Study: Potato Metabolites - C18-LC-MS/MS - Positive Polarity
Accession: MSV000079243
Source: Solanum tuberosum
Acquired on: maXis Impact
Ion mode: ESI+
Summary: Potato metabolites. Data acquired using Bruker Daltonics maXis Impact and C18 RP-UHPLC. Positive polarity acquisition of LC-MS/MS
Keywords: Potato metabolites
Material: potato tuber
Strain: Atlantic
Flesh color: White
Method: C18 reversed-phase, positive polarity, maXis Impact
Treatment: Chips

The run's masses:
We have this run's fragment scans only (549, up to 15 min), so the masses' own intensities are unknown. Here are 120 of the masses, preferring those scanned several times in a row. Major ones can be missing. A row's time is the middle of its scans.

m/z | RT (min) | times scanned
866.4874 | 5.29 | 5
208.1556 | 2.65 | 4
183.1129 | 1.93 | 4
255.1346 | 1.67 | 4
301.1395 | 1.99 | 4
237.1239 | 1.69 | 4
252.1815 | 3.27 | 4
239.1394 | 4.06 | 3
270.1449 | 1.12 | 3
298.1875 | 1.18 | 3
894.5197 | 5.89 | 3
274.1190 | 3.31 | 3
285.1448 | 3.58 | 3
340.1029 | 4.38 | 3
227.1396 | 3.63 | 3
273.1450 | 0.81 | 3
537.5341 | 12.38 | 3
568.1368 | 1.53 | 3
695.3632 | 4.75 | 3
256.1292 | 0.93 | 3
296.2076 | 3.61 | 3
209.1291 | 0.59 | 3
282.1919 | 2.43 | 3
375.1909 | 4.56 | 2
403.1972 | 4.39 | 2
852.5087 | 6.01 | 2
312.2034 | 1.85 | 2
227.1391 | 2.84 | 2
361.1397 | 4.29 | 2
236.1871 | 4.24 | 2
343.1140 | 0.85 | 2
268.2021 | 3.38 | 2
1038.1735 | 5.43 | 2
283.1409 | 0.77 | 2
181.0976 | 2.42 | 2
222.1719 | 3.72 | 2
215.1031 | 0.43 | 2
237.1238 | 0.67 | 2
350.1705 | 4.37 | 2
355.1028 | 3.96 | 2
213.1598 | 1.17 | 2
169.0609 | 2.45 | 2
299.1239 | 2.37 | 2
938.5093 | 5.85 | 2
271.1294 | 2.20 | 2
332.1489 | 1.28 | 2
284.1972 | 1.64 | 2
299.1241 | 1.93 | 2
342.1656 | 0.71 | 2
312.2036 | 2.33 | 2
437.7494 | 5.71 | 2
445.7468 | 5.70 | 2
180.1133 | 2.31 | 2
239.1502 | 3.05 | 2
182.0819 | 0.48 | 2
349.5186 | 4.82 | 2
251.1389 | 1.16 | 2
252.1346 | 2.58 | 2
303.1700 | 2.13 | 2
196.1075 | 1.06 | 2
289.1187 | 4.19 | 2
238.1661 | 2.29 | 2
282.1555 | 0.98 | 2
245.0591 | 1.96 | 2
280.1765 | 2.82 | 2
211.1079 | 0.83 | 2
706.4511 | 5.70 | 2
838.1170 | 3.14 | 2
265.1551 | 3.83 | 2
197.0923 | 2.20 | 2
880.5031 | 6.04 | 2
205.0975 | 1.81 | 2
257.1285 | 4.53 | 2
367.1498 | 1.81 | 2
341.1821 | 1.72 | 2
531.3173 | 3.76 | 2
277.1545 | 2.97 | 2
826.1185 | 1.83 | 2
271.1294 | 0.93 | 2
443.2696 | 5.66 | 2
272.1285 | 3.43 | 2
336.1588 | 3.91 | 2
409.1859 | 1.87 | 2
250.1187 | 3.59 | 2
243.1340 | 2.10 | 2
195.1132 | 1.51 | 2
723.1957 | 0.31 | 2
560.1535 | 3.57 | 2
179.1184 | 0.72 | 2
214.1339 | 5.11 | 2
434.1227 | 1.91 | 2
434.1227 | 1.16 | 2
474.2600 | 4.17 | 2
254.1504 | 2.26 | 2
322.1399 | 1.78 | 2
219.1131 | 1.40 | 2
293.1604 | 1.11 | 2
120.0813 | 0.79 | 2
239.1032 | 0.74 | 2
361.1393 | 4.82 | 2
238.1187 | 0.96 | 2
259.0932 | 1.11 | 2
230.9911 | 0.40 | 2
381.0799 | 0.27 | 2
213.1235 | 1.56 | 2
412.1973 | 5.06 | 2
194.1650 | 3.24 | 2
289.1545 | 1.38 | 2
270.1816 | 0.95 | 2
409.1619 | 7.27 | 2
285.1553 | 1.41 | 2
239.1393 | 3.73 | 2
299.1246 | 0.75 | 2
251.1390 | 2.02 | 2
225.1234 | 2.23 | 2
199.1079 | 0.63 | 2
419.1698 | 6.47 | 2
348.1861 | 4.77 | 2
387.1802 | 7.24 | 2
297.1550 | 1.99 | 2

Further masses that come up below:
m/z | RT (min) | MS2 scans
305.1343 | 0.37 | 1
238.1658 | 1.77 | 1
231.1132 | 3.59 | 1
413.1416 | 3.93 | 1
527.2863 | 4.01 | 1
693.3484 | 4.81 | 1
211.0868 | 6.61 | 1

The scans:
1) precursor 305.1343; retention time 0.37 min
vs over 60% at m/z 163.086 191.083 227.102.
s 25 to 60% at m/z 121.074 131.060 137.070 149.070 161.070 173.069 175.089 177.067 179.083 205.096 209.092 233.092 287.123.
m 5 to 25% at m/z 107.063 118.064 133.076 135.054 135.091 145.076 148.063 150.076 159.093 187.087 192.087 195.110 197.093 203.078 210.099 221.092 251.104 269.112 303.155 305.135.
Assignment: [M+H]+ of C12H20N2O7; probably Deoxyfructosazine, OCC(O)C(O)Cc1cnc(C(O)C(O)C(O)CO)cn1 or a near isomer. Confidence 0.72.
Structure candidates for C12H20N2O7 [M+H]+, most likely first:
- Deoxyfructosazine, OCC(O)C(O)Cc1cnc(C(O)C(O)C(O)CO)cn1 (0.18)
- OCC(O)C(O)Cc1cncc(C(O)C(O)C(O)CO)n1 (0.12)
- other (0.70)
Assigned peaks:
- 305.135 = C12H21N2O7+ (precursor)
- 287.123 = C12H19N2O6+ (H2O lost)
- 269.112 = C12H17N2O5+ (2 H2O lost)
- 251.104 = C12H15N2O4+ (3 H2O lost)
- 233.092 = C12H13N2O3+
- 227.102 = C10H15N2O4+ (C2H6O3 lost)
- 221.092 = C11H13N2O3+
- 210.099 = C10H14N2O3+•
- 209.092 = C10H13N2O3+
- 205.096 = C11H13N2O2+
- 197.093 = C9H13N2O3+
- 191.083 = C10H11N2O2+
- 187.087 = C11H11N2O+
- 179.083 = C9H11N2O2+
- 177.067 = C9H9N2O2+
- 163.086 = C9H11N2O+
- 161.070 = C9H9N2O+
- 149.070 = C8H9N2O+
- 148.063 = C8H8N2O+•
- 145.076 = C9H9N2+
- 137.070 = C7H9N2O+
- 135.091 = C8H11N2+
- 135.054 = C7H7N2O+
- 133.076 = C8H9N2+
- 131.060 = C8H7N2+
- 118.064 = C8H8N+

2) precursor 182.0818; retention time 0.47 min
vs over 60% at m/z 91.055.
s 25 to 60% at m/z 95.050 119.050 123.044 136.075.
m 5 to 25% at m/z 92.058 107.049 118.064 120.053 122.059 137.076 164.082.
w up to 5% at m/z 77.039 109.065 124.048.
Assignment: [M+H]+, C9H11NO3, NC(Cc1ccc(O)cc1)C(=O)O, Tyrosine [level 2].
Assigned peaks:
- 136.075 = C8H10NO+ tyrosine immonium
- 123.044 = C7H7O2+ (C2H5NO lost)
- 119.050 = C8H7O+ (CH5NO2 lost)
- 109.065 = C7H9O+ from *Cc1ccc(O)cc1
- 107.049 = C7H7O+ hydroxybenzyl
- 95.050 = C6H7O+ from *c1ccc(O)cc1
- 91.055 = C7H7+ benzyl/tropylium
- 77.039 = C6H5+ phenyl

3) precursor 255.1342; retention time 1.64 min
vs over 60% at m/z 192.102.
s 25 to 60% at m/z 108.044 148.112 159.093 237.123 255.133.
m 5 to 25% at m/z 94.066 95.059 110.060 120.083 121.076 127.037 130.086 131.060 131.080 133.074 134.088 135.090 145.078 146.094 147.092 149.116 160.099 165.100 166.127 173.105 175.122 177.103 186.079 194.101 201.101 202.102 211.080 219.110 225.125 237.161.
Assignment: Ion C12H19N2O4+, likely [M+H]+ of C12H18N2O4; structure open. Confidence 0.81.
Assigned peaks:
- 255.133 = C12H19N2O4+ (precursor)
- 237.123 = C12H17N2O3+ (H2O lost)
- 201.101 = C12H13N2O+ (3 H2O lost)
- 192.102 = C11H14NO2+ (CH5NO2 lost)
- 177.103 = C10H13N2O+ (C2H6O3 lost)
- 175.122 = C11H15N2+ (CH4O4 lost)
- 148.112 = C10H14N+
- 131.060 = C8H7N2+
- 130.086 = C6H12NO2+
- 121.076 = C7H9N2+
- 110.060 = C6H8NO+
- 108.044 = C6H6NO+
- 94.066 = C6H8N+

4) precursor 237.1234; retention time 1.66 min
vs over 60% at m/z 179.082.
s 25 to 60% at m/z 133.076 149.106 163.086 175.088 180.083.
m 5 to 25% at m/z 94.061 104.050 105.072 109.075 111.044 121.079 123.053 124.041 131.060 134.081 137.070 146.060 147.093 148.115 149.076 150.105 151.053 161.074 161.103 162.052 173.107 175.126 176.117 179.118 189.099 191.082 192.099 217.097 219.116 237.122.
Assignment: Ion C12H17N2O3+, likely [M+H]+ of C12H16N2O3; structure open. Confidence 0.87.
Assigned peaks:
- 237.122 = C12H17N2O3+ (precursor)
- 191.082 = C10H11N2O2+ (C2H6O lost)
- 179.118 = C10H15N2O+ (C2H2O2 lost)
- 179.082 = C9H11N2O2+ (C3H6O lost)
- 173.107 = C11H13N2+ (CH2O2 + H2O lost)
- 163.086 = C9H11N2O+ (C3H6O2 lost)
- 150.105 = C10H14O+•
- 149.106 = C9H13N2+ (C3H4O3 lost)
- 146.060 = C9H8NO+ (C3H9NO2 lost)
- 137.070 = C7H9N2O+
- 134.081 = C5H12NO3+
- 133.076 = C8H9N2+
- 131.060 = C8H7N2+
- 111.044 = C6H7O2+
- 104.050 = C7H6N+

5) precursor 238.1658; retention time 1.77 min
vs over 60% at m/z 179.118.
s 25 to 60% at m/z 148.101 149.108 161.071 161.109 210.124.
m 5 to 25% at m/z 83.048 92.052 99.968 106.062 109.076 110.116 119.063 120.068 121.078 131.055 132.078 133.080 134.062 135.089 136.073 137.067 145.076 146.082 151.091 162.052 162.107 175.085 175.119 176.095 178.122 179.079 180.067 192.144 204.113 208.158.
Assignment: [M+H]+ of C11H19N5O, probably Argvalin, CC(C)c1ncc(CCCN=C(N)N)[nH]c1=O.

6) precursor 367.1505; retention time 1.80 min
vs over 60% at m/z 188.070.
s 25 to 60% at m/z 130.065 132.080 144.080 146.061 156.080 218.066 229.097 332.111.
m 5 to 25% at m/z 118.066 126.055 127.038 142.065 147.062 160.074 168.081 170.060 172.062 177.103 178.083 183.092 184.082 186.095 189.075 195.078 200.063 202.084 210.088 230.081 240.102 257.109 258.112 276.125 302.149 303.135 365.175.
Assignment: Level 3: C17H22N2O7 | [M+H]+ | 1-beta-D-Glucopyranosyl-L-tryptophan or isomer | NC(Cc1cn(C2OC(CO)C(O)C(O)C2O)c2ccccc12)C(=O)O.
Assigned peaks:
- 332.111 = C17H18NO6+ (H2O + NH3 lost)
- 303.135 = C16H19N2O4+ (CH2O2 + H2O lost)
- 276.125 = C15H18NO4+ (C2H5NO3 lost)
- 258.112 = C15H16NO3+
- 240.102 = C15H14NO2+
- 230.081 = C13H12NO3+
- 229.097 = C13H13N2O2+
- 218.066 = C8H12NO6+
- 210.088 = C11H14O4+•
- 188.070 = C11H10NO2+
- 183.092 = C12H11N2+
- 172.062 = C7H10NO4+
- 170.060 = C11H8NO+
- 168.081 = C12H10N+
- 156.080 = C11H10N+
- 146.061 = C9H8NO+
- 144.080 = C10H10N+
- 132.080 = C9H10N+
- 130.065 = C9H8N+
- 118.066 = C8H8N+

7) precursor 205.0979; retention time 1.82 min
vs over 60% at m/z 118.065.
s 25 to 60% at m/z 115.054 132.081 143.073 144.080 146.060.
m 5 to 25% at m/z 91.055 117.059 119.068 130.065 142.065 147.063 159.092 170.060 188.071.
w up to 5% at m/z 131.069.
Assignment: Neutral formula C11H12N2O2 ([M+H]+); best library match Tryptophan, SMILES OC(=O)C(N)Cc1c[nH]c2ccccc12.
Assigned peaks:
- 188.071 = C11H10NO2+ (NH3 lost)
- 170.060 = C11H8NO+ (H2O + NH3 lost)
- 159.092 = C10H11N2+ tryptophan immonium
- 146.060 = C9H8NO+ (C2H5NO lost)
- 144.080 = C10H10N+ (CH3NO2 lost)
- 143.073 = C10H9N+•
- 142.065 = C10H8N+ (CH5NO2 lost)
- 132.081 = C9H10N+ from *Cc1c[nH]c2ccccc12
- 130.065 = C9H8N+ indolylmethyl (quinolinium)
- 118.065 = C8H8N+ from *c1c[nH]c2ccccc12
- 115.054 = C9H7+ (C2H6N2O2 lost)
- 91.055 = C7H7+

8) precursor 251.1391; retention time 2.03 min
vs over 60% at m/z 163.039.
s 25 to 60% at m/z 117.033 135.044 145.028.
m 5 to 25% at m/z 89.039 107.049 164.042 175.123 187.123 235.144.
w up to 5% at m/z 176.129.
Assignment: [M+H]+ of C13H18N2O3, probably Caffeoyl putrescin, NCCCCNC(=O)C=Cc1ccc(O)c(O)c1. Confidence 0.85.
Structure candidates for C13H18N2O3 [M+H]+, most likely first:
- Caffeoyl putrescin, NCCCCNC(=O)C=Cc1ccc(O)c(O)c1 (0.85)
- other (0.15)
Assigned peaks:
- 187.123 = C12H15N2+ (CH2O2 + H2O lost)
- 175.123 = C11H15N2+ (C2H4O3 lost)
- 163.039 = C9H7O3+ caffeoyl acylium
- 135.044 = C8H7O2+ from *C=Cc1ccc(O)c(O)c1
- 117.033 = C8H5O+
- 107.049 = C7H7O+
- 89.039 = C7H5+

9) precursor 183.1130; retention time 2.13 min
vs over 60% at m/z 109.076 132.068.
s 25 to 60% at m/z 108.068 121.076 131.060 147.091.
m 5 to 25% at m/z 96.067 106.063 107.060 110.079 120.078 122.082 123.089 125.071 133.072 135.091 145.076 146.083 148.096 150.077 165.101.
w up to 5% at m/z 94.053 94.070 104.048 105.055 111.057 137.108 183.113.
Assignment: Ion C9H15N2O2+, likely [M+H]+ of C9H14N2O2; structure open. Confidence 0.97. Likely class: Diazines.
Assigned peaks:
- 183.113 = C9H15N2O2+ (precursor)
- 165.101 = C9H13N2O+ (H2O lost)
- 146.083 = C9H10N2+•
- 137.108 = C8H13N2+ (CH2O2 lost)
- 135.091 = C8H11N2+ (CH4O2 lost)
- 132.068 = C8H8N2+•
- 131.060 = C8H7N2+
- 125.071 = C6H9N2O+ (C3H6O lost)
- 121.076 = C7H9N2+ (C2H6O2 lost)
- 109.076 = C6H9N2+ (C3H6O2 lost)
- 108.068 = C6H8N2+•
- 107.060 = C6H7N2+ (C3H8O2 lost)

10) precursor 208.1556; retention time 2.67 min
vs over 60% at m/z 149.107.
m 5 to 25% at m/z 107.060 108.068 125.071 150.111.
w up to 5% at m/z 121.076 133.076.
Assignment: Ion C10H18N5+, likely [M+H]+ of C10H17N5; structure open. Confidence 0.91.
Assigned peaks:
- 149.107 = C9H13N2+ (CH5N3 lost)
- 133.076 = C8H9N2+ (C2H9N3 lost)
- 121.076 = C7H9N2+ (C3H9N3 lost)
- 108.068 = C6H8N2+•
- 107.060 = C6H7N2+

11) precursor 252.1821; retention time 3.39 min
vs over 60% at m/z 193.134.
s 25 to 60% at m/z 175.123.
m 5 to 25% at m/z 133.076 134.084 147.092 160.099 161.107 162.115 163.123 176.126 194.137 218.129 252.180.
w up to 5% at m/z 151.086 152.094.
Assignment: Ion C12H22N5O+, likely [M+H]+ of C12H21N5O; structure open. Confidence 0.91.
Assigned peaks:
- 252.180 = C12H22N5O+ (precursor)
- 193.134 = C11H17N2O+ (CH5N3 lost)
- 175.123 = C11H15N2+ (CH7N3O lost)
- 163.123 = C10H15N2+ (C2H7N3O lost)
- 162.115 = C10H14N2+•
- 161.107 = C10H13N2+ (C2H9N3O lost)
- 152.094 = C6H10N5+
- 151.086 = C8H11N2O+
- 134.084 = C8H10N2+•
- 133.076 = C8H9N2+

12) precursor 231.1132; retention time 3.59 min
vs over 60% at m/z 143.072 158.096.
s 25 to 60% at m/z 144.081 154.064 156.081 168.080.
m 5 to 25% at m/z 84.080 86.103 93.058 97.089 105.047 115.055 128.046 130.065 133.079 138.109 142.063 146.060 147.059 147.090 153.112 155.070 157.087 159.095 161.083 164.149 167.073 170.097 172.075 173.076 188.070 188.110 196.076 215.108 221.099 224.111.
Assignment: [M+H]+ of C13H14N2O2; best candidate, uncertain: Tetrahydroharman-3-carboxylic acid, CC1NC(C(=O)O)Cc2c1[nH]c1ccccc21. Confidence 0.69.
Structure candidates for C13H14N2O2 [M+H]+, most likely first:
- Tetrahydroharman-3-carboxylic acid, CC1NC(C(=O)O)Cc2c1[nH]c1ccccc21 (0.69)
- CC1c2c([nH]c3ccccc23)CNC1C(=O)O (0.04)
- other (0.27)
Assigned peaks:
- 196.076 = C13H10NO+ (H2O + NH3 lost)
- 188.070 = C11H10NO2+ (C2H5N lost)
- 172.075 = C11H10NO+ (C2H5NO lost)
- 170.097 = C12H12N+ (CH3NO2 lost)
- 168.080 = C12H10N+ (CH5NO2 lost)
- 167.073 = C12H9N+•
- 161.083 = C10H11NO+•
- 158.096 = C11H12N+ (C2H3NO2 lost)
- 156.081 = C11H10N+ (C2H5NO2 lost)
- 154.064 = C11H8N+ (C2H7NO2 lost)
- 146.060 = C9H8NO+ (C4H7NO lost)
- 144.081 = C10H10N+ (C3H5NO2 lost)
- 143.072 = C10H9N+•
- 130.065 = C9H8N+
- 115.055 = C9H7+
- 84.080 = C5H10N+

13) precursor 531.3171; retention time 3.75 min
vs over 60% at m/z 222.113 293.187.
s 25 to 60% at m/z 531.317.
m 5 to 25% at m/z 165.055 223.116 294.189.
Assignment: [M+H]+ of C28H42N4O6, probably Kukoamine A, O=C(CCc1ccc(O)c(O)c1)NCCCNCCCCNCCCNC(=O)CCc1ccc(O)c(O)c1. Confidence 0.80.
Structure candidates for C28H42N4O6 [M+H]+, most likely first:
- Kukoamine A, O=C(CCc1ccc(O)c(O)c1)NCCCNCCCCNCCCNC(=O)CCc1ccc(O)c(O)c1 (0.80)
- Kukoamine B, NCCCN(CCCCNCCCNC(=O)CCc1ccc(O)c(O)c1)C(=O)CCc1ccc(O)c(O)c1 (0.14)
- other (0.06)
Assigned peaks:
- 531.317 = C28H43N4O6+ (precursor)
- 293.187 = C16H25N2O3+ from *CCCCNCCCNC(=O)CCc1ccc(O)c(O)c1
- 222.113 = C12H16NO3+ from *CCCNC(=O)CCc1ccc(O)c(O)c1
- 165.055 = C9H9O3+ from *C(=O)CCc1ccc(O)c(O)c1

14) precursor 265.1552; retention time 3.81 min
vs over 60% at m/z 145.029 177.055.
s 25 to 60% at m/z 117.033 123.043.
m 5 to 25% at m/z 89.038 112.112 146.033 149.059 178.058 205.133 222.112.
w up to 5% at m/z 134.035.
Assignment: Tentative: Feruloylputrescine (C14H20N2O3, [M+H]+), COc1cc(C=CC(=O)NCCCCN)ccc1O, or a close isomer.
Assigned peaks:
- 177.055 = C10H9O3+ (C4H12N2 lost)
- 149.059 = C9H9O2+
- 145.029 = C9H5O2+
- 117.033 = C8H5O+
- 89.038 = C7H5+

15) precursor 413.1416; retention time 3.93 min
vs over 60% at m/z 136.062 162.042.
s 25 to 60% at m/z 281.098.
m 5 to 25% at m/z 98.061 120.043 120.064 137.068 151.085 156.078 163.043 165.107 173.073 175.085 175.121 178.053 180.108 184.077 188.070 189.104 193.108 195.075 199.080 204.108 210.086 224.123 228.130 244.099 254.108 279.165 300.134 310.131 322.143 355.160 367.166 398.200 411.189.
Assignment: [M+H]+ of C15H20N6O8, probably N6-Threonylcarbamoyladenosine, CC(O)C(NC(=O)Nc1ncnc2c1ncn2C1OC(CO)C(O)C1O)C(=O)O. Confidence 0.75. Likely class: Purine nucleosides.
Structure candidates for C15H20N6O8 [M+H]+, most likely first:
- N6-Threonylcarbamoyladenosine, CC(O)C(NC(=O)Nc1ncnc2c1ncn2C1OC(CO)C(O)C1O)C(=O)O (0.75)
- CC(O)C(NC(=O)N(c1ncnc2nc[nH]c12)C1OC(CO)C(O)C1O)C(=O)O (0.05)
- CC(O)C(NC(=O)Nc1ncnc2nc[nH]c12)C(=O)OC1OC(CO)C(O)C1O (0.03)
- other (0.17)
Assigned peaks:
- 254.108 = C6H16N5O6+
- 204.108 = C6H14N5O3+
- 188.070 = C11H10NO2+
- 162.042 = C6H4N5O+
- 136.062 = C5H6N5+ protonated adenine
- 98.061 = C5H8NO+

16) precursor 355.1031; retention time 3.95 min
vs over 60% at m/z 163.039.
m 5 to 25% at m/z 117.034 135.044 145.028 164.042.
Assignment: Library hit: Chlorogenic Acid; C16H18O9; [M+H]+; O=C(C=Cc1ccc(O)c(O)c1)OC1CC(O)(C(=O)O)CC(O)C1O. Alternative with the same formula: Cryptochlorogenic acid (O=C(C=Cc1ccc(O)c(O)c1)OC1C(O)CC(O)(C(=O)O)CC1O).
Assigned peaks:
- 163.039 = C9H7O3+
- 145.028 = C9H5O2+
- 135.044 = C8H7O2+
- 117.034 = C8H5O+

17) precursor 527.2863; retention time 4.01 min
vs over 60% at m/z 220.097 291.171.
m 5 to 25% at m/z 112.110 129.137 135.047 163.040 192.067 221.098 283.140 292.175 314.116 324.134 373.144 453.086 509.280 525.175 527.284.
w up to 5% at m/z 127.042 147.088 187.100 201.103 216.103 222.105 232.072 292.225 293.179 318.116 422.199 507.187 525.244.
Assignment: [M+H]+ of C28H38N4O6; best candidate, uncertain: O=C(C=Cc1ccc(O)c(O)c1)NCCCNCCCCNCCCNC(=O)C=Cc1ccc(O)c(O)c1. Confidence 0.59.
Structure candidates for C28H38N4O6 [M+H]+, most likely first:
- O=C(C=Cc1ccc(O)c(O)c1)NCCCNCCCCNCCCNC(=O)C=Cc1ccc(O)c(O)c1 (0.59)
- NCCCNCCCCN(CCCNC(=O)C=Cc1ccc(O)c(O)c1)C(=O)C=Cc1ccc(O)c(O)c1 (0.04)
- NCCCN(CCCCN(CCCN)C(=O)C=Cc1ccc(O)c(O)c1)C(=O)C=Cc1ccc(O)c(O)c1 (0.04)
- other (0.33)
Assigned peaks:
- 527.284 = C28H39N4O6+ (precursor)
- 422.199 = C25H28NO5+
- 324.134 = C18H18N3O3+
- 291.171 = C16H23N2O3+
- 283.140 = C12H19N4O4+
- 232.072 = C11H10N3O3+
- 220.097 = C12H14NO3+
- 216.103 = C13H14NO2+
- 201.103 = C12H13N2O+
- 192.067 = C10H10NO3+
- 163.040 = C9H7O3+

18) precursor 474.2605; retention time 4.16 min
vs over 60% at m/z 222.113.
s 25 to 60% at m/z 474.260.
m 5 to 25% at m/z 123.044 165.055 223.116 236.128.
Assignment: [M+H]+ of C25H35N3O6, probably Di-dihydrocaffeoyl spermidine, O=C(CCc1ccc(O)c(O)c1)NCCCCNCCCNC(=O)CCc1ccc(O)c(O)c1. Confidence 0.81.
Structure candidates for C25H35N3O6 [M+H]+, most likely first:
- Di-dihydrocaffeoyl spermidine, O=C(CCc1ccc(O)c(O)c1)NCCCCNCCCNC(=O)CCc1ccc(O)c(O)c1 (0.81)
- NCCCCN(CCCNC(=O)CCc1ccc(O)c(O)c1)C(=O)CCc1ccc(O)c(O)c1 (0.06)
- NCCCNCCCCN(C(=O)CCc1ccc(O)c(O)c1)C(=O)CCc1ccc(O)c(O)c1 (0.03)
- NCCCN(CCCCNC(=O)CCc1ccc(O)c(O)c1)C(=O)CCc1ccc(O)c(O)c1 (0.03)
- other (0.07)
Assigned peaks:
- 474.260 = C25H36N3O6+ (precursor)
- 236.128 = C13H18NO3+ from *CCCCNC(=O)CCc1ccc(O)c(O)c1
- 222.113 = C12H16NO3+ from *CCCNC(=O)CCc1ccc(O)c(O)c1
- 165.055 = C9H9O3+ from *C(=O)CCc1ccc(O)c(O)c1
- 123.044 = C7H7O2+ from *Cc1ccc(O)c(O)c1

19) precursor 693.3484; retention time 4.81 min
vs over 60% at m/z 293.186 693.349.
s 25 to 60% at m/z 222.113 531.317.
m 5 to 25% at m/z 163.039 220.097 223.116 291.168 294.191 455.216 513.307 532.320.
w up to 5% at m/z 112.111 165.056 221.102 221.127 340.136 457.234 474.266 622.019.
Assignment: [M+H]+ of C37H48N4O9, probably O=C(C=Cc1ccc(O)c(O)c1)NCCCN(CCCCNCCCNC(=O)CCc1ccc(O)c(O)c1)C(=O)CCc1ccc(O)c(O)c1. Confidence 0.73.
Structure candidates for C37H48N4O9 [M+H]+, most likely first:
- O=C(C=Cc1ccc(O)c(O)c1)NCCCN(CCCCNCCCNC(=O)CCc1ccc(O)c(O)c1)C(=O)CCc1ccc(O)c(O)c1 (0.73)
- other (0.27)
Assigned peaks:
- 693.349 = C37H49N4O9+ (precursor)
- 531.317 = C28H43N4O6+
- 293.186 = C16H25N2O3+ from *CCCCNCCCNC(=O)CCc1ccc(O)c(O)c1
- 222.113 = C12H16NO3+
- 221.127 = C12H17N2O2+
- 220.097 = C12H14NO3+
- 163.039 = C9H7O3+ caffeoyl acylium

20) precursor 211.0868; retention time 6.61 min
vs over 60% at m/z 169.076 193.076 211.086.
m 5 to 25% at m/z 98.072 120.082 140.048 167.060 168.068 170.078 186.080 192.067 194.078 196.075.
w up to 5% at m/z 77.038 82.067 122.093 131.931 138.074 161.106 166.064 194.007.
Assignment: Formula C13H10N2O, ion [M+H]+. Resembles 1-acetyl beta carboline (CC(=O)c1nccc2c1[nH]c1ccccc12) but not peak for peak; possibly an isomer.
Assigned peaks:
- 211.086 = C13H11N2O+ (precursor)
- 193.076 = C13H9N2+ (H2O lost)
- 192.067 = C13H8N2+•
- 169.076 = C11H9N2+ (C2H2O lost)
- 167.060 = C11H7N2+ (C2H4O lost)
- 166.064 = C12H8N+ (CH3NO lost)

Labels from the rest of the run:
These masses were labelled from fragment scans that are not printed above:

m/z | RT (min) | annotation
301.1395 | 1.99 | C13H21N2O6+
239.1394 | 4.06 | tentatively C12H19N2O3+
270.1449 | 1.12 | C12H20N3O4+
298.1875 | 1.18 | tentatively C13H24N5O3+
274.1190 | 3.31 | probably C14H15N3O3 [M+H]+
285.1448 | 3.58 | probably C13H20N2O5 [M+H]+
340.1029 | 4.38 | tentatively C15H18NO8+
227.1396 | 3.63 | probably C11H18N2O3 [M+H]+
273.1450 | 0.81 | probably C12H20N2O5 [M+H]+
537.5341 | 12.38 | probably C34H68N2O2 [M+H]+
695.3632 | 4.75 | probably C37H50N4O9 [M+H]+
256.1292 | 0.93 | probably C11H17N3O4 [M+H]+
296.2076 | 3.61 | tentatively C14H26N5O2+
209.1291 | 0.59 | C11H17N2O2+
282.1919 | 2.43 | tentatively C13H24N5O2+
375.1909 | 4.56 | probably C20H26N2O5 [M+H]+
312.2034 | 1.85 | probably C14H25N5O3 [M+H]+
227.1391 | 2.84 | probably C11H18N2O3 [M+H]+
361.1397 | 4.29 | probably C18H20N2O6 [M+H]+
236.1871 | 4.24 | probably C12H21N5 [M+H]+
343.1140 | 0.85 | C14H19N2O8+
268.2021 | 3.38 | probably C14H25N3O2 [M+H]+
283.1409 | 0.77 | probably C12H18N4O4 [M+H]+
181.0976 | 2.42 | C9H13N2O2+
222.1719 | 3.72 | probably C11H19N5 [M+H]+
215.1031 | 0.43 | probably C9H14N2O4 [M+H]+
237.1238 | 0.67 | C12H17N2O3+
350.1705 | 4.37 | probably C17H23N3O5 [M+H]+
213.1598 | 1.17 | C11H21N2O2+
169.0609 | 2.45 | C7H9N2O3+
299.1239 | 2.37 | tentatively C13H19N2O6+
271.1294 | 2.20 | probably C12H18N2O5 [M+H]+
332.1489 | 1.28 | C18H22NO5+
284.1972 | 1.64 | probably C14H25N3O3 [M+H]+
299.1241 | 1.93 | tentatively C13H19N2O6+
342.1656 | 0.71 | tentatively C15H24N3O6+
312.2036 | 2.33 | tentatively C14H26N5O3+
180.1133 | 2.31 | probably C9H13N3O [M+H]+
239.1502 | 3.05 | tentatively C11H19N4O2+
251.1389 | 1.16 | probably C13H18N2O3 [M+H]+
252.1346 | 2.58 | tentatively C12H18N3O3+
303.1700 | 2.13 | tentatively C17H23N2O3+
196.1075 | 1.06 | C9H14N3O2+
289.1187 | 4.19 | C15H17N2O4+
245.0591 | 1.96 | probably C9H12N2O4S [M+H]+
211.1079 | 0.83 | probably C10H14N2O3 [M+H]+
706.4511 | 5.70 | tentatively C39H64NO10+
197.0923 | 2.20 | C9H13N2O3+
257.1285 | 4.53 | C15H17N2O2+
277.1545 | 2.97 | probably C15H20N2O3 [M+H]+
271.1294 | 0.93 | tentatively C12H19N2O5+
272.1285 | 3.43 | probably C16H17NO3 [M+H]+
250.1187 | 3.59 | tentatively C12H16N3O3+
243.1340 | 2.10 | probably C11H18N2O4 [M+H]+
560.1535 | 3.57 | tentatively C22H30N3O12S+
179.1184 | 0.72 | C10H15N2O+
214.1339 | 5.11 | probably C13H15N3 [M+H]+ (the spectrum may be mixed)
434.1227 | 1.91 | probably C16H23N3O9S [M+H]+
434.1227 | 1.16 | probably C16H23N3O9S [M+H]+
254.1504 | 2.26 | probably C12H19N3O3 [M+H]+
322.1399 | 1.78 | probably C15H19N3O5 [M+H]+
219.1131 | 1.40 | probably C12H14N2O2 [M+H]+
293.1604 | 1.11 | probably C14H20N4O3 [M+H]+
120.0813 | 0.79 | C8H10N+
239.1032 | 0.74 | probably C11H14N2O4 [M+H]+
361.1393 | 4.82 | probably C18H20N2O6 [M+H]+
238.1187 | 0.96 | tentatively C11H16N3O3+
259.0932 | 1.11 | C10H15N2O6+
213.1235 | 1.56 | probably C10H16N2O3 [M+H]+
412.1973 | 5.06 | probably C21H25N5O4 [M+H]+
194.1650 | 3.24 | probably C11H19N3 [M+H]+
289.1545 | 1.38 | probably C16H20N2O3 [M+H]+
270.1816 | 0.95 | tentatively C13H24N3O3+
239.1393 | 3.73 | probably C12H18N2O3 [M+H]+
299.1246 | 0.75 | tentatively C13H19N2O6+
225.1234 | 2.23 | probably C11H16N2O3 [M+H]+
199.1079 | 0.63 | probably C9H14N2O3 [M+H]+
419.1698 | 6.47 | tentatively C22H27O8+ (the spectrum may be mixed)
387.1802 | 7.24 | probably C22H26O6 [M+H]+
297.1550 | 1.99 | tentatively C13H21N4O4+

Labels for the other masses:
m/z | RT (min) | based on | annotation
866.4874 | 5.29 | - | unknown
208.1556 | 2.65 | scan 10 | probably C10H17N5 [M+H]+
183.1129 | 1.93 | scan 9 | probably C9H14N2O2 [M+H]+
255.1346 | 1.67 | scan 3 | probably C12H18N2O4 [M+H]+
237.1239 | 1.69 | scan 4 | probably C12H16N2O3 [M+H]+
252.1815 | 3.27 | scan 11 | probably C12H21N5O [M+H]+
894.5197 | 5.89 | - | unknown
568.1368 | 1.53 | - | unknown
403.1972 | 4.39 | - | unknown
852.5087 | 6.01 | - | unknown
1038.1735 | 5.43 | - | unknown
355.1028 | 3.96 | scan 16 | putatively Chlorogenic Acid or an isomer, C16H18O9 [M+H]+
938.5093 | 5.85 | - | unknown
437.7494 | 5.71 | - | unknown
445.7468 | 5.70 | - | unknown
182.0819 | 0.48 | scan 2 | putatively Tyrosine, C9H11NO3 [M+H]+
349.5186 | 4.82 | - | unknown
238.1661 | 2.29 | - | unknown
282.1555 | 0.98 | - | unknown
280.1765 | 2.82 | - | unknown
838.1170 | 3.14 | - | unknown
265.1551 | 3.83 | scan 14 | tentatively Feruloylputrescine or an isomer, C14H20N2O3 [M+H]+
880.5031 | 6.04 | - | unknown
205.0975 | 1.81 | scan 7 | putatively Tryptophan, C11H12N2O2 [M+H]+
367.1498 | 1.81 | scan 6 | tentatively 1-beta-D-Glucopyranosyl-L-tryptophan or an isomer, C17H22N2O7 [M+H]+
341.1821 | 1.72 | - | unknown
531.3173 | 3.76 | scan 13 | likely Kukoamine A, C28H42N4O6 [M+H]+
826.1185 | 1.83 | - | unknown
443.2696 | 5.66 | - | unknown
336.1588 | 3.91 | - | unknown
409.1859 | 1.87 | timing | probably [2M+H]+ of the molecule that gives 205.0975 (putatively Tryptophan)
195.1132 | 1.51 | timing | probably [M+H-H2O]+ of the molecule that gives 213.1235 (C10H16N2O3)
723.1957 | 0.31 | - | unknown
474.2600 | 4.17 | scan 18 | likely Di-dihydrocaffeoyl spermidine, C25H35N3O6 [M+H]+
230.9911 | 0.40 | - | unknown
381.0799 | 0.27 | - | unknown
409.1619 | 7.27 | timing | probably [M+Na]+ of the molecule that gives 387.1802 (C22H26O6)
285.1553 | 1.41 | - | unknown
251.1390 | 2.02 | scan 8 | likely Caffeoyl putrescin, C13H18N2O3 [M+H]+
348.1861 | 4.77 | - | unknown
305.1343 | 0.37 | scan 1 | likely Deoxyfructosazine or an isomer, C12H20N2O7 [M+H]+
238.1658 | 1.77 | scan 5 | likely Argvalin, C11H19N5O [M+H]+
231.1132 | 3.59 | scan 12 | tentatively Tetrahydroharman-3-carboxylic acid, C13H14N2O2 [M+H]+
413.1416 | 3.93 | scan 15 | likely N6-Threonylcarbamoyladenosine, C15H20N6O8 [M+H]+
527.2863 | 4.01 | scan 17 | tentatively O=C(C=Cc1ccc(O)c(O)c1)NCCCNCCCCNCCCNC(=O)C=Cc1ccc(O)c(O)c1, C28H38N4O6 [M+H]+
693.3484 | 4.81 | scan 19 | likely O=C(C=Cc1ccc(O)c(O)c1)NCCCN(CCCCNCCCNC(=O)CCc1ccc(O)c(O)c1)C(=O)CCc1ccc(O)c(O)c1, C37H48N4O9 [M+H]+
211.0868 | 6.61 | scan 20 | tentatively 1-acetyl beta carboline or an isomer, C13H10N2O [M+H]+

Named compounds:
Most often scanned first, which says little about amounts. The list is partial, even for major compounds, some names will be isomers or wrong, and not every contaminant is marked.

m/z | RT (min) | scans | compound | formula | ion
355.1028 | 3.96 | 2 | putatively Chlorogenic Acid or an isomer | C16H18O9 | [M+H]+
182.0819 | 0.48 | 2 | putatively Tyrosine | C9H11NO3 | [M+H]+
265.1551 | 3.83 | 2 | tentatively Feruloylputrescine or an isomer | C14H20N2O3 | [M+H]+
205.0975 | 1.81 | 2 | putatively Tryptophan | C11H12N2O2 | [M+H]+
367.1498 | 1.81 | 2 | tentatively 1-beta-D-Glucopyranosyl-L-tryptophan or an isomer | C17H22N2O7 | [M+H]+
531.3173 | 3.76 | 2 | likely Kukoamine A | C28H42N4O6 | [M+H]+
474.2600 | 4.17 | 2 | likely Di-dihydrocaffeoyl spermidine | C25H35N3O6 | [M+H]+
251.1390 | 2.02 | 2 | likely Caffeoyl putrescin | C13H18N2O3 | [M+H]+
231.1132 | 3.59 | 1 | tentatively Tetrahydroharman-3-carboxylic acid | C13H14N2O2 | [M+H]+
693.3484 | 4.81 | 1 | likely O=C(C=Cc1ccc(O)c(O)c1)NCCCN(CCCCNCCCNC(=O)CCc1ccc(O)c(O)c1)C(=O)CCc1ccc(O)c(O)c1 | C37H48N4O9 | [M+H]+
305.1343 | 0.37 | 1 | likely Deoxyfructosazine or an isomer | C12H20N2O7 | [M+H]+
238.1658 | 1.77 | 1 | likely Argvalin | C11H19N5O | [M+H]+
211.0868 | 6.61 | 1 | tentatively 1-acetyl beta carboline or an isomer | C13H10N2O | [M+H]+
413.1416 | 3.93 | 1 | likely N6-Threonylcarbamoyladenosine | C15H20N6O8 | [M+H]+
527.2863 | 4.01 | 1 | tentatively O=C(C=Cc1ccc(O)c(O)c1)NCCCNCCCCNCCCNC(=O)C=Cc1ccc(O)c(O)c1 | C28H38N4O6 | [M+H]+